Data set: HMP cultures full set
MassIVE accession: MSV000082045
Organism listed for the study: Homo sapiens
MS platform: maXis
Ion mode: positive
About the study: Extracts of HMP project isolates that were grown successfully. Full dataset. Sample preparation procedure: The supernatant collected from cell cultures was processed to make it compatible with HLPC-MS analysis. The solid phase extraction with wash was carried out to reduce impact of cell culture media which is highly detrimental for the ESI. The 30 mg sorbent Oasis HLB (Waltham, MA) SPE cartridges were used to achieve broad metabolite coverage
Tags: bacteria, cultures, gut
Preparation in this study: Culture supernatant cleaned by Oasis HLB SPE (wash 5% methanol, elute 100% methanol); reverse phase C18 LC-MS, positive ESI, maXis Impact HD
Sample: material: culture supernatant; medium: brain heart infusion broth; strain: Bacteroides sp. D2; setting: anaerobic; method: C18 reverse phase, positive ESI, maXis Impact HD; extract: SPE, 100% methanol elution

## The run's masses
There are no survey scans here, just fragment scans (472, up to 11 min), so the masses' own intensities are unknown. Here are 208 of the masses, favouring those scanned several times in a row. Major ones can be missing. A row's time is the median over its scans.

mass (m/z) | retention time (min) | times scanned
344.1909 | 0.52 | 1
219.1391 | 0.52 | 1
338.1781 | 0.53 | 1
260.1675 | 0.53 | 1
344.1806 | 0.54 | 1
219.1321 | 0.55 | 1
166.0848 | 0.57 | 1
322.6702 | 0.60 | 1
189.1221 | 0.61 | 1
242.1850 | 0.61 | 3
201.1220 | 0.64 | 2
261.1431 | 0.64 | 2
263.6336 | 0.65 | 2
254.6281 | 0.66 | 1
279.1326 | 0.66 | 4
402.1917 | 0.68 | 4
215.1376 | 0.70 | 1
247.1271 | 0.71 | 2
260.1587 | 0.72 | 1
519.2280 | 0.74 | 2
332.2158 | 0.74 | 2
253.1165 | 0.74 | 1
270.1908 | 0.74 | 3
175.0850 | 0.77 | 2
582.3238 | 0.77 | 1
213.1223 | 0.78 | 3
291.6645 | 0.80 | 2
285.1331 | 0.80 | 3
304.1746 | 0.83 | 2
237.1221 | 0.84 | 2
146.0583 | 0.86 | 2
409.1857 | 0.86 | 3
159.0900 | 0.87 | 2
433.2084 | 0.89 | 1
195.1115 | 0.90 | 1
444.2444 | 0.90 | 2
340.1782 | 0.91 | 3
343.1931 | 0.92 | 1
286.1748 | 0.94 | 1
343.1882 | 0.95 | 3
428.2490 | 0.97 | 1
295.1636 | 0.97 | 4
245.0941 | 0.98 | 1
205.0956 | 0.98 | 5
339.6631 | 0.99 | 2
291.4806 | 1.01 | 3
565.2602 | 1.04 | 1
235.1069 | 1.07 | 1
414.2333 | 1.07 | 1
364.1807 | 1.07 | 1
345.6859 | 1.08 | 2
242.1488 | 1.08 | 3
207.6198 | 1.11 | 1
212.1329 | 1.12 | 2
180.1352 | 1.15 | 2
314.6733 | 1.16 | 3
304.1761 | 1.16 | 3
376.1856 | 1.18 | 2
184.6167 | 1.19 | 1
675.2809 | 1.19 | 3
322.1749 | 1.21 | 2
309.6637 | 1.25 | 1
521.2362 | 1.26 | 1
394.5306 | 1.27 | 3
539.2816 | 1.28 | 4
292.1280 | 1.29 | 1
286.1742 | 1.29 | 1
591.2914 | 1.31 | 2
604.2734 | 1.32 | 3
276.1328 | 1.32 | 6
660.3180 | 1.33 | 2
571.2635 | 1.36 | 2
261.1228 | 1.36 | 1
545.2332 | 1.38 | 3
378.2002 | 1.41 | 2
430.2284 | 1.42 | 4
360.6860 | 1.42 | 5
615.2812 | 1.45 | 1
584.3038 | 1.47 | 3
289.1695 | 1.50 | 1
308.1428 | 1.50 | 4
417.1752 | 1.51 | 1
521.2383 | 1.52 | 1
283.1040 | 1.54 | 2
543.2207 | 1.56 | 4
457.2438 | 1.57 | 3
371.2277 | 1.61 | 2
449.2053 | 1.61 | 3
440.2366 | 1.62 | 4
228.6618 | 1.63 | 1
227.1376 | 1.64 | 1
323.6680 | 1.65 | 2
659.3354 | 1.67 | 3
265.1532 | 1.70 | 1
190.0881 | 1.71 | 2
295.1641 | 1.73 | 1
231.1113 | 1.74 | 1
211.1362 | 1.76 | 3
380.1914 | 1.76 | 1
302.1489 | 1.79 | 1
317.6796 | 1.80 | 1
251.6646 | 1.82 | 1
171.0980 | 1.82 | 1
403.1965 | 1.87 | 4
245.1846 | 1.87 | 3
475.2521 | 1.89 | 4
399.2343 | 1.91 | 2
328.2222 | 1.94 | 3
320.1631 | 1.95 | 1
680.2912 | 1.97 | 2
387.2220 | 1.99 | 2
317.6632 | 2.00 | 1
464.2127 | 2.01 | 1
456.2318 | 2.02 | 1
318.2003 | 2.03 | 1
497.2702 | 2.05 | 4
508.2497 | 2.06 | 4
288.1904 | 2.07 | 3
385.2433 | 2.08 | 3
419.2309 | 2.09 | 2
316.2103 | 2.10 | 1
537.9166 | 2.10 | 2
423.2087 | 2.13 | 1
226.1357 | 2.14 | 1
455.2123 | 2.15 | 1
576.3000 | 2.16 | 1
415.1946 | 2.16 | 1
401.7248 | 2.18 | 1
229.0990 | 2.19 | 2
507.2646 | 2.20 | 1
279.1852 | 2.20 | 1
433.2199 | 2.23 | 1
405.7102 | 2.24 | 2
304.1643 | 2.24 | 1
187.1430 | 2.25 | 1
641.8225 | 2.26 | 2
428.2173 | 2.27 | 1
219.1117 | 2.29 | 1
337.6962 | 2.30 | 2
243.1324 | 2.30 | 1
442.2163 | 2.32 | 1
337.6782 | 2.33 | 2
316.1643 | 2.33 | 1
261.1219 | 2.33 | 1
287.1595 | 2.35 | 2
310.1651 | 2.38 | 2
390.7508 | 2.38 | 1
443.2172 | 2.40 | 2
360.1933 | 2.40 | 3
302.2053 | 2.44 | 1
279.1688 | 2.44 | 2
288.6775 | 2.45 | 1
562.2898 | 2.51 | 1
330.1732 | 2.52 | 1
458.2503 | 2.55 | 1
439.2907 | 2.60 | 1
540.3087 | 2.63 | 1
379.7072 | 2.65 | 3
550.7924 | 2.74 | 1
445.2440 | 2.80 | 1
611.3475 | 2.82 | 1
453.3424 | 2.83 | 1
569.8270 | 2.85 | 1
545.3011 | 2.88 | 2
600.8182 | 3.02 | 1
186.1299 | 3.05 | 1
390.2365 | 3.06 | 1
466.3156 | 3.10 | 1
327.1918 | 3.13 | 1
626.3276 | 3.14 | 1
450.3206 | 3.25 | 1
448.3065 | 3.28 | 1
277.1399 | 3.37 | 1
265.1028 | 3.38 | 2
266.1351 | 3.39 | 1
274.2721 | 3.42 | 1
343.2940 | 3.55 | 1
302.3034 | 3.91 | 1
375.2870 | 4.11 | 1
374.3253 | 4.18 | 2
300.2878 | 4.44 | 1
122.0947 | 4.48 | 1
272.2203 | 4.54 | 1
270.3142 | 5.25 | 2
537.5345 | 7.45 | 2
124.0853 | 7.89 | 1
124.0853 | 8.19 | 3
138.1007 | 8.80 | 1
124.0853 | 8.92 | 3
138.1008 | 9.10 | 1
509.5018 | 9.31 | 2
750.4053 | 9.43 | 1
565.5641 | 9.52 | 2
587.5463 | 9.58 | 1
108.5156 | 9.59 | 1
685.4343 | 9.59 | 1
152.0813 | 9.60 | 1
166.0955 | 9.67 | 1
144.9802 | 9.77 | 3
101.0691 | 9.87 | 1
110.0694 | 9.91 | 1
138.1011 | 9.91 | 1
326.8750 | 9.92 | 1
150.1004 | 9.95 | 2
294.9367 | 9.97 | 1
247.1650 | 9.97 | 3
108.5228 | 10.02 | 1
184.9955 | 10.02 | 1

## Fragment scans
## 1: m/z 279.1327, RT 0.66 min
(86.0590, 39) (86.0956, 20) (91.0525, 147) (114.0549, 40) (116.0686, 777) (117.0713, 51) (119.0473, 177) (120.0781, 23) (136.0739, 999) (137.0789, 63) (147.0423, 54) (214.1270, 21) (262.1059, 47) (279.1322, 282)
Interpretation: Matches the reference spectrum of tyrosyl-proline. Formula C14H18N2O4, ion [M+H]+, structure NC(Cc1ccc(O)cc1)C(=O)N1CCCC1C(=O)O. Class: Carboxylic acids and derivatives.
Annotated peaks:
86.0956: C5H12N+
114.0549: C5H8NO2+ from *N1CCCC1C(=O)O
262.1059: C14H16NO4+ (loss of NH3)
279.1322: C14H19N2O4+ (precursor)

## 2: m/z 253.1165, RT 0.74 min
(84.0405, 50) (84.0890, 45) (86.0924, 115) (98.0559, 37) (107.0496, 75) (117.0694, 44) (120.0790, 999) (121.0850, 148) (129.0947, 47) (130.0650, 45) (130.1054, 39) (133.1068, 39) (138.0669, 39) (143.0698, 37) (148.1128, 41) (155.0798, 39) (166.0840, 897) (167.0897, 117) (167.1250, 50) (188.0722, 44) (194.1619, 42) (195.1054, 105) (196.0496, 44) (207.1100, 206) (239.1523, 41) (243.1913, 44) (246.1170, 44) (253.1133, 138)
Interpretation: [M+H]+ of C12H16N2O4; a weak lead is Ser-phe, NC(CO)C(=O)NC(Cc1ccccc1)C(=O)O or something close to it.

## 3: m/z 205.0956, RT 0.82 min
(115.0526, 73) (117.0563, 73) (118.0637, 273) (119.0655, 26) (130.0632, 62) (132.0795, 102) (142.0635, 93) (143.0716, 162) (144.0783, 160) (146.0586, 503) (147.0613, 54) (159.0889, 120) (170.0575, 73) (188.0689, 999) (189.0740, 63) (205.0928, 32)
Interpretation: Tryptophan, C11H12N2O2, [M+H]+, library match (level 2). SMILES NC(Cc1c[nH]c2ccccc12)C(=O)O. Compound class: Organoheterocyclic compounds / Indoles and derivatives.
Annotated peaks:
115.0526: C9H7+ (loss of C2H6N2O2)
118.0637: C8H8N+ from *c1c[nH]c2ccccc12
132.0795: C9H10N+ from *Cc1c[nH]c2ccccc12
142.0635: C10H8N+ (loss of CH5NO2)
143.0716: C10H9N+•
146.0586: C9H8NO+ (loss of C2H5NO)
188.0689: C11H10NO2+ (loss of NH3)

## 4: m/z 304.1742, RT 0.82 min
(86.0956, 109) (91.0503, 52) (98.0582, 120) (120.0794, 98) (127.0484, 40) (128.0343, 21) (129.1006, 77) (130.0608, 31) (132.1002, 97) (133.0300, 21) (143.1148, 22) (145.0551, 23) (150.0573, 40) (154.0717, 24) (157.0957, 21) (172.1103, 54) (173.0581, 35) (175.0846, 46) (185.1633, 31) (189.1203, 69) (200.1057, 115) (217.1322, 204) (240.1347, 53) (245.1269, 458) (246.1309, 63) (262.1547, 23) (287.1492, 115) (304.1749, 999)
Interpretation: [M+H]+ of C15H21N5O2; a weak lead is N=C(N)NCCCC1NC(=O)C(Cc2ccccc2)NC1=O or something close to it. Estimated probability 0.70. Likely class: Carboxylic acids and derivatives.
Annotated peaks:
86.0956: C5H12N+
91.0503: C2H7N2O2+
130.0608: C4H8N3O2+
154.0717: C5H8N5O+
157.0957: C7H13N2O2+
172.1103: C12H14N+
175.0846: C8H9N5+•
200.1057: C13H14NO+
217.1322: C13H17N2O+ (loss of C2H5N3O)
240.1347: C14H16N4+•
245.1269: C14H17N2O2+ (loss of CH5N3)
262.1547: C14H20N3O2+ (loss of CH2N2)
287.1492: C15H19N4O2+ (loss of NH3)
304.1749: C15H22N5O2+ (precursor)

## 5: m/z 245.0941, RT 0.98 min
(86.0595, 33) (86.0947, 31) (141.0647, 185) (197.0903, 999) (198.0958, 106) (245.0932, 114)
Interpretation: [M+H]+ of C10H16N2O3S; a weak lead is CSCCC1NC(=O)C2CC(O)CN2C1=O or something close to it. Estimated probability 0.60. Likely class: Carboxylic acids and derivatives.
Annotated peaks:
141.0647: C6H9N2O2+
197.0903: C9H13N2O3+ (loss of CH4S)
245.0932: C10H17N2O3S+ (precursor)

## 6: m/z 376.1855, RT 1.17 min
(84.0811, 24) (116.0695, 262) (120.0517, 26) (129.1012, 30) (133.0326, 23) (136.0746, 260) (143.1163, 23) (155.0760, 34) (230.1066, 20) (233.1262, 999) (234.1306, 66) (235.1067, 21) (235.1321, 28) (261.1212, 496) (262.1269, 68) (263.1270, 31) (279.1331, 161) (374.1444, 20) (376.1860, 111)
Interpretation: [M+H]+ of C19H25N3O5; probably Pro-Tyr-Pro, O=C(NC(Cc1ccc(O)cc1)C(=O)N1CCCC1C(=O)O)C1CCCN1 or a near isomer. Estimated probability 0.72.
Annotated peaks:
116.0695: C5H10NO2+
136.0746: C8H10NO+
233.1262: C13H17N2O2+
261.1212: C14H17N2O3+
279.1331: C14H19N2O4+ (loss of C5H7NO)
376.1860: C19H26N3O5+ (precursor)

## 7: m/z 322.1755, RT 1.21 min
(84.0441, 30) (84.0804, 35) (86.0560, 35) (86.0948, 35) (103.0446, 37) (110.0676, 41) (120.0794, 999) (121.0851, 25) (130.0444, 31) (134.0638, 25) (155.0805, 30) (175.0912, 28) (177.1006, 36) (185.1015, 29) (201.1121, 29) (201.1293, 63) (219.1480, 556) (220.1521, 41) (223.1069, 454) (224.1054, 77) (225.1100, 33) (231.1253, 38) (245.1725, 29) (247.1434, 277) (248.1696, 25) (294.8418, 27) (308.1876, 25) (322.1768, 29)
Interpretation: [M+H]+ of C16H23N3O4; probably Val-Phe-Gly, CC(C)C(N)C(=O)NC(Cc1ccccc1)C(=O)NCC(=O)O or a near isomer. Estimated probability 0.76. Likely class: Polypeptides.
Annotated peaks:
219.1480: C13H19N2O+
223.1069: C11H15N2O3+ (loss of C5H9NO)
224.1054: C15H14NO+
247.1434: C14H19N2O2+ (loss of C2H5NO2)
322.1768: C16H24N3O4+ (precursor)

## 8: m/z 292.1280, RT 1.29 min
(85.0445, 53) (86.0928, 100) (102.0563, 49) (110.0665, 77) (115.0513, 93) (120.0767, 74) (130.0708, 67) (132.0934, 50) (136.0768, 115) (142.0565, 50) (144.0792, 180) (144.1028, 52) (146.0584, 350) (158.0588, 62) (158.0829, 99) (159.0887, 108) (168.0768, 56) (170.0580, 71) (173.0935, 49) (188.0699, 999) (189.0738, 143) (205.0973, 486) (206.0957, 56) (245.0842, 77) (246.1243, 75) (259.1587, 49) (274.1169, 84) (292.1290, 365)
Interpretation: [M+H]+ of C14H17N3O4; a weak lead is NC(CO)C(=O)NC(Cc1c[nH]c2ccccc12)C(=O)O or something close to it. Estimated probability 0.70. Likely class: Carboxylic acids and derivatives.
Annotated peaks:
144.0792: C10H10N+
146.0584: C9H8NO+
158.0588: C10H8NO+
168.0768: C7H10N3O2+
188.0699: C11H10NO2+
205.0973: C11H13N2O2+ (loss of C3H5NO2)
246.1243: C13H16N3O2+ (loss of CH2O2)
274.1169: C14H16N3O3+ (loss of H2O)
292.1290: C14H18N3O4+ (precursor)

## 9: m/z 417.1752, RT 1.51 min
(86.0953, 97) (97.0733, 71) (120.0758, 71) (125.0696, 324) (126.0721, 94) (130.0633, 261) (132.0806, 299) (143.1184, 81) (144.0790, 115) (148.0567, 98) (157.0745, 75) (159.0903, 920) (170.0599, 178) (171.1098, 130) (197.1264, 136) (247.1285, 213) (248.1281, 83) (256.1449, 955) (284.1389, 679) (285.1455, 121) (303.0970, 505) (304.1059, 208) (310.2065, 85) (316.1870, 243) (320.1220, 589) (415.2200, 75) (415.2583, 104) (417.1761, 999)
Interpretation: [M+H]+ of C20H24N4O6; probably O=C(O)CC(NC(=O)C(Cc1c[nH]c2ccccc12)NC(=O)C1CCCN1)C(=O)O or a near isomer. Estimated probability 0.76.
Annotated peaks:
86.0953: C5H12N+
125.0696: C6H9N2O+
132.0806: C9H10N+
143.1184: C7H15N2O+
157.0745: C10H9N2+
159.0903: C10H11N2+
170.0599: C11H8NO+
197.1264: C10H17N2O2+
247.1285: C10H19N2O5+
248.1281: C14H18NO3+
284.1389: C16H18N3O2+
303.0970: C15H15N2O5+
304.1059: C18H14N3O2+
316.1870: C17H24N4O2+•
320.1220: C15H18N3O5+ (loss of C5H7NO)
417.1761: C20H25N4O6+ (precursor)

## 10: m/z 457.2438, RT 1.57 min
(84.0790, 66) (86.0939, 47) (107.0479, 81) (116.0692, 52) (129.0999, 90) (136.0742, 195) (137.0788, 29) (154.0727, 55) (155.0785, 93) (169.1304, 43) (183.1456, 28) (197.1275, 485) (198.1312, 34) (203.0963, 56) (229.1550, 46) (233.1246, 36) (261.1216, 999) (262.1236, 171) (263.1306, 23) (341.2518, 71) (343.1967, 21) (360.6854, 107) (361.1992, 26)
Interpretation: [M+H]+ of C24H32N4O5; a weak lead is Mabetailiamide, CC(C)C1NC(=O)C2CCCN2C(=O)C(Cc2ccc(O)cc2)NC(=O)C2CCCN2C1=O or something close to it. Estimated probability 0.57. Likely class: Carboxylic acids and derivatives.
Annotated peaks:
107.0479: C7H7O+
197.1275: C10H17N2O2+
229.1550: C11H21N2O3+
261.1216: C14H17N2O3+

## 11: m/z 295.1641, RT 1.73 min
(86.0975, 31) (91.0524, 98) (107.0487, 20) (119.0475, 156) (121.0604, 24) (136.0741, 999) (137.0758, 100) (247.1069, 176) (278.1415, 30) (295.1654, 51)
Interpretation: H-Tyr-Leu-OH, CC(C)CC(NC(=O)C(N)Cc1ccc(O)cc1)C(=O)O or a close isomer (C15H22N2O4, [M+H]+). Estimated probability 0.94. Likely class: Carboxylic acids and derivatives.
Candidates for C15H22N2O4 [M+H]+, with the chance of each:
40% H-Tyr-Leu-OH, CC(C)CC(NC(=O)C(N)Cc1ccc(O)cc1)C(=O)O
9% H-Tyr-Ile-OH, CCC(C)C(NC(=O)C(N)Cc1ccc(O)cc1)C(=O)O
51% not listed
Annotated peaks:
136.0741: C8H10NO+
247.1069: C13H15N2O3+
295.1654: C15H23N2O4+ (precursor)

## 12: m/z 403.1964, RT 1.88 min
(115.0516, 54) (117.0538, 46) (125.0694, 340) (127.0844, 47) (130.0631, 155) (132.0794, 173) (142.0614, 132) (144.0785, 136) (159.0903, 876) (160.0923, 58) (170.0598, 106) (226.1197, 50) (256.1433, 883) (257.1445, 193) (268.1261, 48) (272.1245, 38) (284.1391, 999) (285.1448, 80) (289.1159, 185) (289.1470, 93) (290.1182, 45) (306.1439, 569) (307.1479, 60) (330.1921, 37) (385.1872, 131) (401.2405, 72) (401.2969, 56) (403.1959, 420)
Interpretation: [M+H]+ of C20H26N4O5; a weak lead is CC(O)C(NC(=O)C(Cc1c[nH]c2ccccc12)NC(=O)C1CCCN1)C(=O)O or something close to it. Estimated probability 0.66. Likely class: Carboxylic acids and derivatives.
Annotated peaks:
117.0538: C5H9O3+
125.0694: C6H9N2O+
132.0794: C9H10N+
142.0614: C5H8N3O2+
159.0903: C10H11N2+
170.0598: C11H8NO+
256.1433: C15H18N3O+
284.1391: C16H18N3O2+
289.1159: C15H17N2O4+
306.1439: C15H20N3O4+ (loss of C5H7NO)
385.1872: C20H25N4O4+ (loss of H2O)
403.1959: C20H27N4O5+ (precursor)

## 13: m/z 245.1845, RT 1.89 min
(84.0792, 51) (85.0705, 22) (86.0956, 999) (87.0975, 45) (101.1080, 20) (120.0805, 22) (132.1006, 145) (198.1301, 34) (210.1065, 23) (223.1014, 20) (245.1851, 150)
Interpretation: [M+H]+, C12H24N2O3, CC(C)CC(N)C(=O)NC(CC(C)C)C(=O)O, Leucylleucine [level 2] The isomer H-Leu-Ile-OH (CCC(C)C(NC(=O)C(N)CC(C)C)C(=O)O) fits about as well. (Organic acids and derivatives / Carboxylic acids and derivatives).
Annotated peaks:
86.0956: C5H12N+
132.1006: C6H14NO2+
245.1851: C12H25N2O3+ (precursor)

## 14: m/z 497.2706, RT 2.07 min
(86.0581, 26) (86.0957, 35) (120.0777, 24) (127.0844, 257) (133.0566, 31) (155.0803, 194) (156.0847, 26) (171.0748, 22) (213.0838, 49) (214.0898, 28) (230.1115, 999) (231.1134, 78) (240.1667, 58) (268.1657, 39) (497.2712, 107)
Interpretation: [M+H]+ of C22H36N6O7; a weak lead is CCC(C)C(NC(=O)C1CCCN1C(=O)CN)C(=O)N1CCCC1C(=O)NC(CC(N)=O)C(=O)O or something close to it. Estimated probability 0.52. Likely class: Polypeptides.
Annotated peaks:
155.0803: C7H11N2O2+
240.1667: C7H22N5O4+
497.2712: C22H37N6O7+ (precursor)

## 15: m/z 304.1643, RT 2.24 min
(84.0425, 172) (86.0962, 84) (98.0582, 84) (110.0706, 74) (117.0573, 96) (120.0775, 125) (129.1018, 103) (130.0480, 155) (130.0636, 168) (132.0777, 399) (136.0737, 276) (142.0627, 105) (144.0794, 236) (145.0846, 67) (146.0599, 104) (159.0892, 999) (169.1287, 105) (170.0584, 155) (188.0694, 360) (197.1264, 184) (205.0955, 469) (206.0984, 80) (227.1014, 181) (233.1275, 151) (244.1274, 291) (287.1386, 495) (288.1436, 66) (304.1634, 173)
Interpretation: [M+H]+ of C16H21N3O3; a weak lead is tryptophylvaline, CC(C)C(NC(=O)C(N)Cc1c[nH]c2ccccc12)C(=O)O or something close to it. Estimated probability 0.53. Likely class: Carboxylic acids and derivatives.
Annotated peaks:
86.0962: C5H12N+
110.0706: C5H8N3+
129.1018: C6H13N2O+
130.0636: C9H8N+
144.0794: C10H10N+
146.0599: C9H8NO+
170.0584: C11H8NO+
188.0694: C11H10NO2+
197.1264: C10H17N2O2+
205.0955: C11H13N2O2+ (loss of C5H9NO)
233.1275: C13H17N2O2+ (loss of C3H5NO)
287.1386: C16H19N2O3+ (loss of NH3)
304.1634: C16H22N3O3+ (precursor)

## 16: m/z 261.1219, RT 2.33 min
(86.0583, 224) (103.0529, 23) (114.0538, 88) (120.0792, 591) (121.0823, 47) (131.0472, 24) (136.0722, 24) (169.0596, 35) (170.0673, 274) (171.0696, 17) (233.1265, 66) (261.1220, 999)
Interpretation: [M+H]+ of C14H16N2O3, probably cyclo(Phe-4-Hyp), O=C1C(Cc2ccccc2)N=C(O)C2CC(O)CN12. Estimated probability 0.71. Likely class: Carboxylic acids and derivatives.
Candidates for C14H16N2O3 [M+H]+, with the chance of each:
71% cyclo(Phe-4-Hyp), O=C1C(Cc2ccccc2)N=C(O)C2CC(O)CN12
10% cyclo(-L-Phe-D-6-Hyp), O=C1C(Cc2ccccc2)N=C(O)C2(O)CCCN12
19% not listed
Annotated peaks:
114.0538: C5H8NO2+
169.0596: C7H9N2O3+ from *C1N=C(O)C2CC(O)CN2C1=O
170.0673: C7H10N2O3+•
233.1265: C13H17N2O2+ (loss of CO)
261.1220: C14H17N2O3+ (precursor)

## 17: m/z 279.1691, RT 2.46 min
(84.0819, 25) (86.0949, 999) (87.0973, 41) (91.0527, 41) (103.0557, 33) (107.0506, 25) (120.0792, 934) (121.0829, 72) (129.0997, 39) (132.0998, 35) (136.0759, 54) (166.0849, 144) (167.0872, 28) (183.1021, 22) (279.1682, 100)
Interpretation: [M+H]+ of C15H22N2O3; probably H-Ile-Phe, CCC(C)C(N)C(=O)NC(Cc1ccccc1)C(=O)O or a near isomer. Estimated probability 0.72. Likely class: Carboxylic acids and derivatives.
Candidates for C15H22N2O3 [M+H]+, with the chance of each:
34% H-Ile-Phe, CCC(C)C(N)C(=O)NC(Cc1ccccc1)C(=O)O
22% H-Leu-Phe-OH, CC(C)CC(N)C(=O)NC(Cc1ccccc1)C(=O)O
44% not listed
Annotated peaks:
86.0949: C5H12N+
91.0527: C7H7+
136.0759: C8H10NO+
166.0849: C9H12NO2+
279.1682: C15H23N2O3+ (precursor)

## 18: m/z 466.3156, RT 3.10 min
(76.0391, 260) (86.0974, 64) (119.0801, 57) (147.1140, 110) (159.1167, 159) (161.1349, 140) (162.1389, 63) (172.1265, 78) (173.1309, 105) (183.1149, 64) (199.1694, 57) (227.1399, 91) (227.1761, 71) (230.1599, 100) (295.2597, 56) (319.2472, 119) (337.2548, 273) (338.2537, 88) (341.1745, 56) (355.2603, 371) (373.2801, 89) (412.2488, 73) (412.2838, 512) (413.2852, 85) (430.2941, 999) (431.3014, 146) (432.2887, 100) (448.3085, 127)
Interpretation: [M+H]+ of C26H43NO6; a weak lead is glycohyocholic acid, CC(CCC(=O)NCC(=O)O)C1CCC2C3C(O)C(O)C4CC(O)CCC4(C)C3CCC12C or something close to it. Estimated probability 0.55. Likely class: Steroids and steroid derivatives.
Annotated peaks:
76.0391: C2H6NO2+
86.0974: C5H12N+
159.1167: C12H15+
173.1309: C13H17+
183.1149: C14H15+
199.1694: C12H23O2+
319.2472: C17H35O5+
338.2537: C16H36NO6+
355.2603: C24H35O2+
412.2838: C26H38NO3+ (loss of 3 H2O)
430.2941: C26H40NO4+ (loss of 2 H2O)
431.3014: C26H41NO4+•
432.2887: C26H40O5+•

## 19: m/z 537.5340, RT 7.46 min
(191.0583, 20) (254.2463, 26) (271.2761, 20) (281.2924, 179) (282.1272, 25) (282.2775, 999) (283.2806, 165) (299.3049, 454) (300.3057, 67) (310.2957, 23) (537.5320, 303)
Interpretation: [M+H]+ of C34H68N2O2; a weak lead is N-[2-(hexadecanoylamino)ethyl]hexadecanamide, CCCCCCCCCCCCCCCC(=O)NCCNC(=O)CCCCCCCCCCCCCCC or something close to it. Estimated probability 0.67. Likely class: Fatty Acyls.
Annotated peaks:
281.2924: C18H37N2+
282.2775: C18H36NO+
299.3049: C18H39N2O+
537.5320: C34H69N2O2+ (precursor)

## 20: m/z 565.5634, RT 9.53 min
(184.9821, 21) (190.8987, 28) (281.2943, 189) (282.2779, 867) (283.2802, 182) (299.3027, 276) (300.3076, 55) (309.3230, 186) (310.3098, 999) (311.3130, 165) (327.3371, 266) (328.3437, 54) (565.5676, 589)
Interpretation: [M+H]+ of C36H72N2O2; probably N-[2-(hexadecanoylamino)ethyl]octadecanamide, CCCCCCCCCCCCCCCCCC(=O)NCCNC(=O)CCCCCCCCCCCCCCC or a near isomer. Estimated probability 0.73. Likely class: Fatty Acyls.
Annotated peaks:
281.2943: C18H37N2+
282.2779: C18H36NO+
299.3027: C18H39N2O+
310.3098: C20H40NO+
327.3371: C20H43N2O+
565.5676: C36H73N2O2+ (precursor)

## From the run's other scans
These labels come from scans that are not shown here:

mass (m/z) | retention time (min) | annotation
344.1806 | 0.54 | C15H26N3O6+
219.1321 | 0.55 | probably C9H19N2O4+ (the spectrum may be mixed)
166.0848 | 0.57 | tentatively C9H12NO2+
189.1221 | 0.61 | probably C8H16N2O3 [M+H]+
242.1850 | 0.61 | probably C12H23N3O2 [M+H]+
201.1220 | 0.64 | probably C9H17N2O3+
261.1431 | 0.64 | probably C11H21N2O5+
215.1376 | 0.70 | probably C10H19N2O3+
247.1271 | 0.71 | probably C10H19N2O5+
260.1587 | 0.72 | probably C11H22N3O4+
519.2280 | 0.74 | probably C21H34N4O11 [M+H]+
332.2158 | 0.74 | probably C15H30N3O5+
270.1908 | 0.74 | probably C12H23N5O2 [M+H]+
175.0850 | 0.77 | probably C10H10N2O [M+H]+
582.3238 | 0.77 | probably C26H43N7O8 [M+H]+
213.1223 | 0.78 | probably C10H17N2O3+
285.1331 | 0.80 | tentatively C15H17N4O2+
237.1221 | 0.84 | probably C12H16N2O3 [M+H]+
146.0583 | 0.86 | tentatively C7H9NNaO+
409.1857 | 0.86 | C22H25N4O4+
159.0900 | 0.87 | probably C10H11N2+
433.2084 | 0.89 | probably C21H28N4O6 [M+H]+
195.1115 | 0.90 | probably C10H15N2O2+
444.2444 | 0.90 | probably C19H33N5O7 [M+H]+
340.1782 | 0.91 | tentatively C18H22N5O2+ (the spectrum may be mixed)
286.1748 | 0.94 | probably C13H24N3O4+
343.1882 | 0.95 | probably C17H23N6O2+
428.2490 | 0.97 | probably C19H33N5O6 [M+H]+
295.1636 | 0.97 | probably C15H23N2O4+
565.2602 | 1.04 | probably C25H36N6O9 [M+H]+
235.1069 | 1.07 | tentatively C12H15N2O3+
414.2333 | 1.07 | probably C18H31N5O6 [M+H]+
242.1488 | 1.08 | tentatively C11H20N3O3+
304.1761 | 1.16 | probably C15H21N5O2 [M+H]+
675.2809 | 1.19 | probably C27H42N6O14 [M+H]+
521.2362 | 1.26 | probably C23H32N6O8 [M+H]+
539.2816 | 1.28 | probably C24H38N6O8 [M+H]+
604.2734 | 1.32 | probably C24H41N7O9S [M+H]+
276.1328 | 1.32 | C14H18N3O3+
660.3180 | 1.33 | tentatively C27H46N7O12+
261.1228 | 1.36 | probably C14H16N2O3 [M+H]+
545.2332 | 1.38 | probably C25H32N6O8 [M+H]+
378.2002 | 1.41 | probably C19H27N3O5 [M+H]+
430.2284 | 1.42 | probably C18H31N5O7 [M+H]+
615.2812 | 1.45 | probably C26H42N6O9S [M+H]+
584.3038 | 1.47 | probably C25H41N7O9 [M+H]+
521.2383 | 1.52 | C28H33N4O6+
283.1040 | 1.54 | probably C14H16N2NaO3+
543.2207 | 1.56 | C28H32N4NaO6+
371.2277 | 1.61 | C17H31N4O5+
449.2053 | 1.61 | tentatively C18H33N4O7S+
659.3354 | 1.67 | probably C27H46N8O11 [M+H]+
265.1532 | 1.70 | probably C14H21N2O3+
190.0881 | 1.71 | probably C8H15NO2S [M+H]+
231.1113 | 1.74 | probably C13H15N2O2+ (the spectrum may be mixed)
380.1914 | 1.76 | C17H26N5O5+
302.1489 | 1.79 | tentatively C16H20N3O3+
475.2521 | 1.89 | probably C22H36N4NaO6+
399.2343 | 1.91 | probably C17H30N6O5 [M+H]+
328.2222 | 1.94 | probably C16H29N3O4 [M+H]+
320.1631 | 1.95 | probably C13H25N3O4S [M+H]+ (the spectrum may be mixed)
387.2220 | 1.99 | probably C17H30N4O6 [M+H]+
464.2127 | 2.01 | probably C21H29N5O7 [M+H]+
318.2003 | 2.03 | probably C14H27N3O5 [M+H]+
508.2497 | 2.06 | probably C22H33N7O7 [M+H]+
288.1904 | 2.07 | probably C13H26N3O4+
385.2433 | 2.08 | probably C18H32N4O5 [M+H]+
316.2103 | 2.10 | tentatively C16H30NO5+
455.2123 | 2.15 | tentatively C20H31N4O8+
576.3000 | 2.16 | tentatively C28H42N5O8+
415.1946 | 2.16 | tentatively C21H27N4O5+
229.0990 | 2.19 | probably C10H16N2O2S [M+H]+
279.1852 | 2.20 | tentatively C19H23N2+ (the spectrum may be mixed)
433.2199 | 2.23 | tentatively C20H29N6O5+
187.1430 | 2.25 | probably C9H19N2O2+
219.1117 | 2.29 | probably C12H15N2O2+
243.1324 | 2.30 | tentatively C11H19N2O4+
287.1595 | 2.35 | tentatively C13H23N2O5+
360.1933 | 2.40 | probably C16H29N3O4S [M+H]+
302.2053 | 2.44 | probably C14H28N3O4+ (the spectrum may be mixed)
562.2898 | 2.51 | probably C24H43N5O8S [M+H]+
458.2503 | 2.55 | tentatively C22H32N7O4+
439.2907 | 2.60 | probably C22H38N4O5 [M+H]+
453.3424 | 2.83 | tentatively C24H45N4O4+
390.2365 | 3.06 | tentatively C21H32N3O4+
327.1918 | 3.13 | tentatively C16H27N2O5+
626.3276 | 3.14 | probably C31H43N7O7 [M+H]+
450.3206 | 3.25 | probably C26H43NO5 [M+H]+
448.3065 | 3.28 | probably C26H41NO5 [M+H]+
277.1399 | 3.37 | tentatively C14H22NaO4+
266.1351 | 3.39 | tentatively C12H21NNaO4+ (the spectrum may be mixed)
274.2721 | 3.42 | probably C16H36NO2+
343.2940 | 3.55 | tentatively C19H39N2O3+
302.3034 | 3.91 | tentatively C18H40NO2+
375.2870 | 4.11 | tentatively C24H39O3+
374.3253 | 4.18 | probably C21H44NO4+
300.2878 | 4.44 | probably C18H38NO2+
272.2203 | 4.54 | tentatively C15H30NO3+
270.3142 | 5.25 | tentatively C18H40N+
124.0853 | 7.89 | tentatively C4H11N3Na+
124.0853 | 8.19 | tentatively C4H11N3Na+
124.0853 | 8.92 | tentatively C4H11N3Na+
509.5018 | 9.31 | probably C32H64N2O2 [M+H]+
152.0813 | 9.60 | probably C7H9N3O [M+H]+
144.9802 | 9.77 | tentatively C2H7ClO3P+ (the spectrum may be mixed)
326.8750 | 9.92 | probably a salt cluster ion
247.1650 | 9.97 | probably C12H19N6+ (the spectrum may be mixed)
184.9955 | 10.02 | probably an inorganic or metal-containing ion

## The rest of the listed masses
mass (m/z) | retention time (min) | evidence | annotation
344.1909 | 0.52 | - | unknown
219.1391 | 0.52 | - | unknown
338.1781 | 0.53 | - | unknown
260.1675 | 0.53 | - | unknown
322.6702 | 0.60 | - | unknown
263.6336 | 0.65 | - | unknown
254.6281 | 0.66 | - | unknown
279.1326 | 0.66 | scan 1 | putatively tyrosyl-proline, C14H18N2O4 [M+H]+
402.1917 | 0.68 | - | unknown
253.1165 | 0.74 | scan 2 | tentatively Ser-phe or an isomer, C12H16N2O4 [M+H]+
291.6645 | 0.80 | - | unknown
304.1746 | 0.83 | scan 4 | tentatively N=C(N)NCCCC1NC(=O)C(Cc2ccccc2)NC1=O or an isomer, C15H21N5O2 [M+H]+
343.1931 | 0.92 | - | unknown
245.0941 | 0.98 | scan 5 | tentatively CSCCC1NC(=O)C2CC(O)CN2C1=O or an isomer, C10H16N2O3S [M+H]+
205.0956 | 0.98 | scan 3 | putatively Tryptophan, C11H12N2O2 [M+H]+
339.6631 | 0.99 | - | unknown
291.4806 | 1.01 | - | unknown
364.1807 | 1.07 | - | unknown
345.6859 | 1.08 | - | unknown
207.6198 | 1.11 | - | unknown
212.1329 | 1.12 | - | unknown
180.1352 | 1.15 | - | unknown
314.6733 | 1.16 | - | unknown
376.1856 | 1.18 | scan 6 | likely Pro-Tyr-Pro or an isomer, C19H25N3O5 [M+H]+
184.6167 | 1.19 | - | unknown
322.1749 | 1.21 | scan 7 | likely Val-Phe-Gly or an isomer, C16H23N3O4 [M+H]+
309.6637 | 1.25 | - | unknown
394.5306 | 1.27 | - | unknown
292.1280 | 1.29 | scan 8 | tentatively NC(CO)C(=O)NC(Cc1c[nH]c2ccccc12)C(=O)O or an isomer, C14H17N3O4 [M+H]+
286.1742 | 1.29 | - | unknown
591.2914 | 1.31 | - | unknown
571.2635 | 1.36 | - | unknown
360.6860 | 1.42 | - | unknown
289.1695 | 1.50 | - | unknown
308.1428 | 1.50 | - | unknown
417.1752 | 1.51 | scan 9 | likely O=C(O)CC(NC(=O)C(Cc1c[nH]c2ccccc12)NC(=O)C1CCCN1)C(=O)O or an isomer, C20H24N4O6 [M+H]+
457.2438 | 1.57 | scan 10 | tentatively Mabetailiamide or an isomer, C24H32N4O5 [M+H]+
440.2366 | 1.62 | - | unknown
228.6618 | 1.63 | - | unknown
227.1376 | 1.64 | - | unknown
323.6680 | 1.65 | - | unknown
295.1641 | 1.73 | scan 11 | H-Tyr-Leu-OH or an isomer, C15H22N2O4 [M+H]+
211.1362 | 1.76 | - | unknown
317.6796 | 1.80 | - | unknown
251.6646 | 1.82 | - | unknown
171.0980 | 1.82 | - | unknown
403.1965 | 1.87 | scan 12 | tentatively CC(O)C(NC(=O)C(Cc1c[nH]c2ccccc12)NC(=O)C1CCCN1)C(=O)O or an isomer, C20H26N4O5 [M+H]+
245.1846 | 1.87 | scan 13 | putatively Leucylleucine or an isomer, C12H24N2O3 [M+H]+
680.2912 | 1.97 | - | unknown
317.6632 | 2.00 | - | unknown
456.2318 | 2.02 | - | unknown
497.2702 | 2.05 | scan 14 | tentatively CCC(C)C(NC(=O)C1CCCN1C(=O)CN)C(=O)N1CCCC1C(=O)NC(CC(N)=O)C(=O)O or an isomer, C22H36N6O7 [M+H]+
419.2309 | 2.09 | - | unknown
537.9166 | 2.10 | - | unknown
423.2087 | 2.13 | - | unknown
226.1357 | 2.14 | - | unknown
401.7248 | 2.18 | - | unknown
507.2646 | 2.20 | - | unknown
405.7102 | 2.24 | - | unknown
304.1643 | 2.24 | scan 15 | tentatively tryptophylvaline or an isomer, C16H21N3O3 [M+H]+
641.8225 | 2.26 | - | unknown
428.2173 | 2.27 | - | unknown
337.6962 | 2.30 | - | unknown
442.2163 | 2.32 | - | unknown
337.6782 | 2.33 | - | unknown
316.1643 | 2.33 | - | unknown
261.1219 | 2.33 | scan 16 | likely cyclo(Phe-4-Hyp), C14H16N2O3 [M+H]+
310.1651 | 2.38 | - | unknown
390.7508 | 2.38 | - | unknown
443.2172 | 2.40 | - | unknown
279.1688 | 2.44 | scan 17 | likely H-Ile-Phe or an isomer, C15H22N2O3 [M+H]+
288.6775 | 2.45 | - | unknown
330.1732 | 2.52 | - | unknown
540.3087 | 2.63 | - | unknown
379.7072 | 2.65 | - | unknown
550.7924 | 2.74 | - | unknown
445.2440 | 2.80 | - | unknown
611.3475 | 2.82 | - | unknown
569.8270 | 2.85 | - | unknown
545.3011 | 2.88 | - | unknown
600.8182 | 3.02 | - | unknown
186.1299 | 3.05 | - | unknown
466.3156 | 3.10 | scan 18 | tentatively glycohyocholic acid or an isomer, C26H43NO6 [M+H]+
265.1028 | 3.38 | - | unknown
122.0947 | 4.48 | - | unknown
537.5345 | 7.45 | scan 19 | tentatively N-[2-(hexadecanoylamino)ethyl]hexadecanamide or an isomer, C34H68N2O2 [M+H]+, usually a lab contaminant
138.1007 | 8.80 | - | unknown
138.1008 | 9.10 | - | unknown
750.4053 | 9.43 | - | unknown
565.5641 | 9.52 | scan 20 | likely N-[2-(hexadecanoylamino)ethyl]octadecanamide or an isomer, C36H72N2O2 [M+H]+, usually a lab contaminant
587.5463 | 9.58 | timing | probably [M+Na]+ of the molecule that gives 565.5641 (likely N-[2-(hexadecanoylamino)ethyl]octadecanamide or an isomer), usually a lab contaminant
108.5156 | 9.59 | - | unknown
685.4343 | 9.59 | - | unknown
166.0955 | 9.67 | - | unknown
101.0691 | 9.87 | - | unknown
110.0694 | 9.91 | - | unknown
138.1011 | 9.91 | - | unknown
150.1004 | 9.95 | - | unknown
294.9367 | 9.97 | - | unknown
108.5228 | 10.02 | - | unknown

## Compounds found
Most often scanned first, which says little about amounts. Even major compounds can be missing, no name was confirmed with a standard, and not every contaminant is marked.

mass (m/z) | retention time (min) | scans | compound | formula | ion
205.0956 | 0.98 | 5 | putatively Tryptophan | C11H12N2O2 | [M+H]+
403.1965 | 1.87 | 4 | tentatively CC(O)C(NC(=O)C(Cc1c[nH]c2ccccc12)NC(=O)C1CCCN1)C(=O)O or an isomer | C20H26N4O5 | [M+H]+
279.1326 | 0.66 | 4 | putatively tyrosyl-proline | C14H18N2O4 | [M+H]+
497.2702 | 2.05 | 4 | tentatively CCC(C)C(NC(=O)C1CCCN1C(=O)CN)C(=O)N1CCCC1C(=O)NC(CC(N)=O)C(=O)O or an isomer | C22H36N6O7 | [M+H]+
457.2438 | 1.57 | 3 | tentatively Mabetailiamide or an isomer | C24H32N4O5 | [M+H]+
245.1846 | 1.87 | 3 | putatively Leucylleucine or an isomer | C12H24N2O3 | [M+H]+
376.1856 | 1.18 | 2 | likely Pro-Tyr-Pro or an isomer | C19H25N3O5 | [M+H]+
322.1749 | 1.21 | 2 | likely Val-Phe-Gly or an isomer | C16H23N3O4 | [M+H]+
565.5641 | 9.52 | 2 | likely N-[2-(hexadecanoylamino)ethyl]octadecanamide or an isomer, usually a lab contaminant | C36H72N2O2 | [M+H]+
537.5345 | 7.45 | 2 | tentatively N-[2-(hexadecanoylamino)ethyl]hexadecanamide or an isomer, usually a lab contaminant | C34H68N2O2 | [M+H]+
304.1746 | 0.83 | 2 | tentatively N=C(N)NCCCC1NC(=O)C(Cc2ccccc2)NC1=O or an isomer | C15H21N5O2 | [M+H]+
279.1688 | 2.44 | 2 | likely H-Ile-Phe or an isomer | C15H22N2O3 | [M+H]+
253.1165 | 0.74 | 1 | tentatively Ser-phe or an isomer | C12H16N2O4 | [M+H]+
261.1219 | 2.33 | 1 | likely cyclo(Phe-4-Hyp) | C14H16N2O3 | [M+H]+
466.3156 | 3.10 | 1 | tentatively glycohyocholic acid or an isomer | C26H43NO6 | [M+H]+
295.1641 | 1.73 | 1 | H-Tyr-Leu-OH or an isomer | C15H22N2O4 | [M+H]+
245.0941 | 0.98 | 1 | tentatively CSCCC1NC(=O)C2CC(O)CN2C1=O or an isomer | C10H16N2O3S | [M+H]+
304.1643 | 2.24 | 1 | tentatively tryptophylvaline or an isomer | C16H21N3O3 | [M+H]+
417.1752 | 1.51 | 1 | likely O=C(O)CC(NC(=O)C(Cc1c[nH]c2ccccc12)NC(=O)C1CCCN1)C(=O)O or an isomer | C20H24N4O6 | [M+H]+
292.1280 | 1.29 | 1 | tentatively NC(CO)C(=O)NC(Cc1c[nH]c2ccccc12)C(=O)O or an isomer | C14H17N3O4 | [M+H]+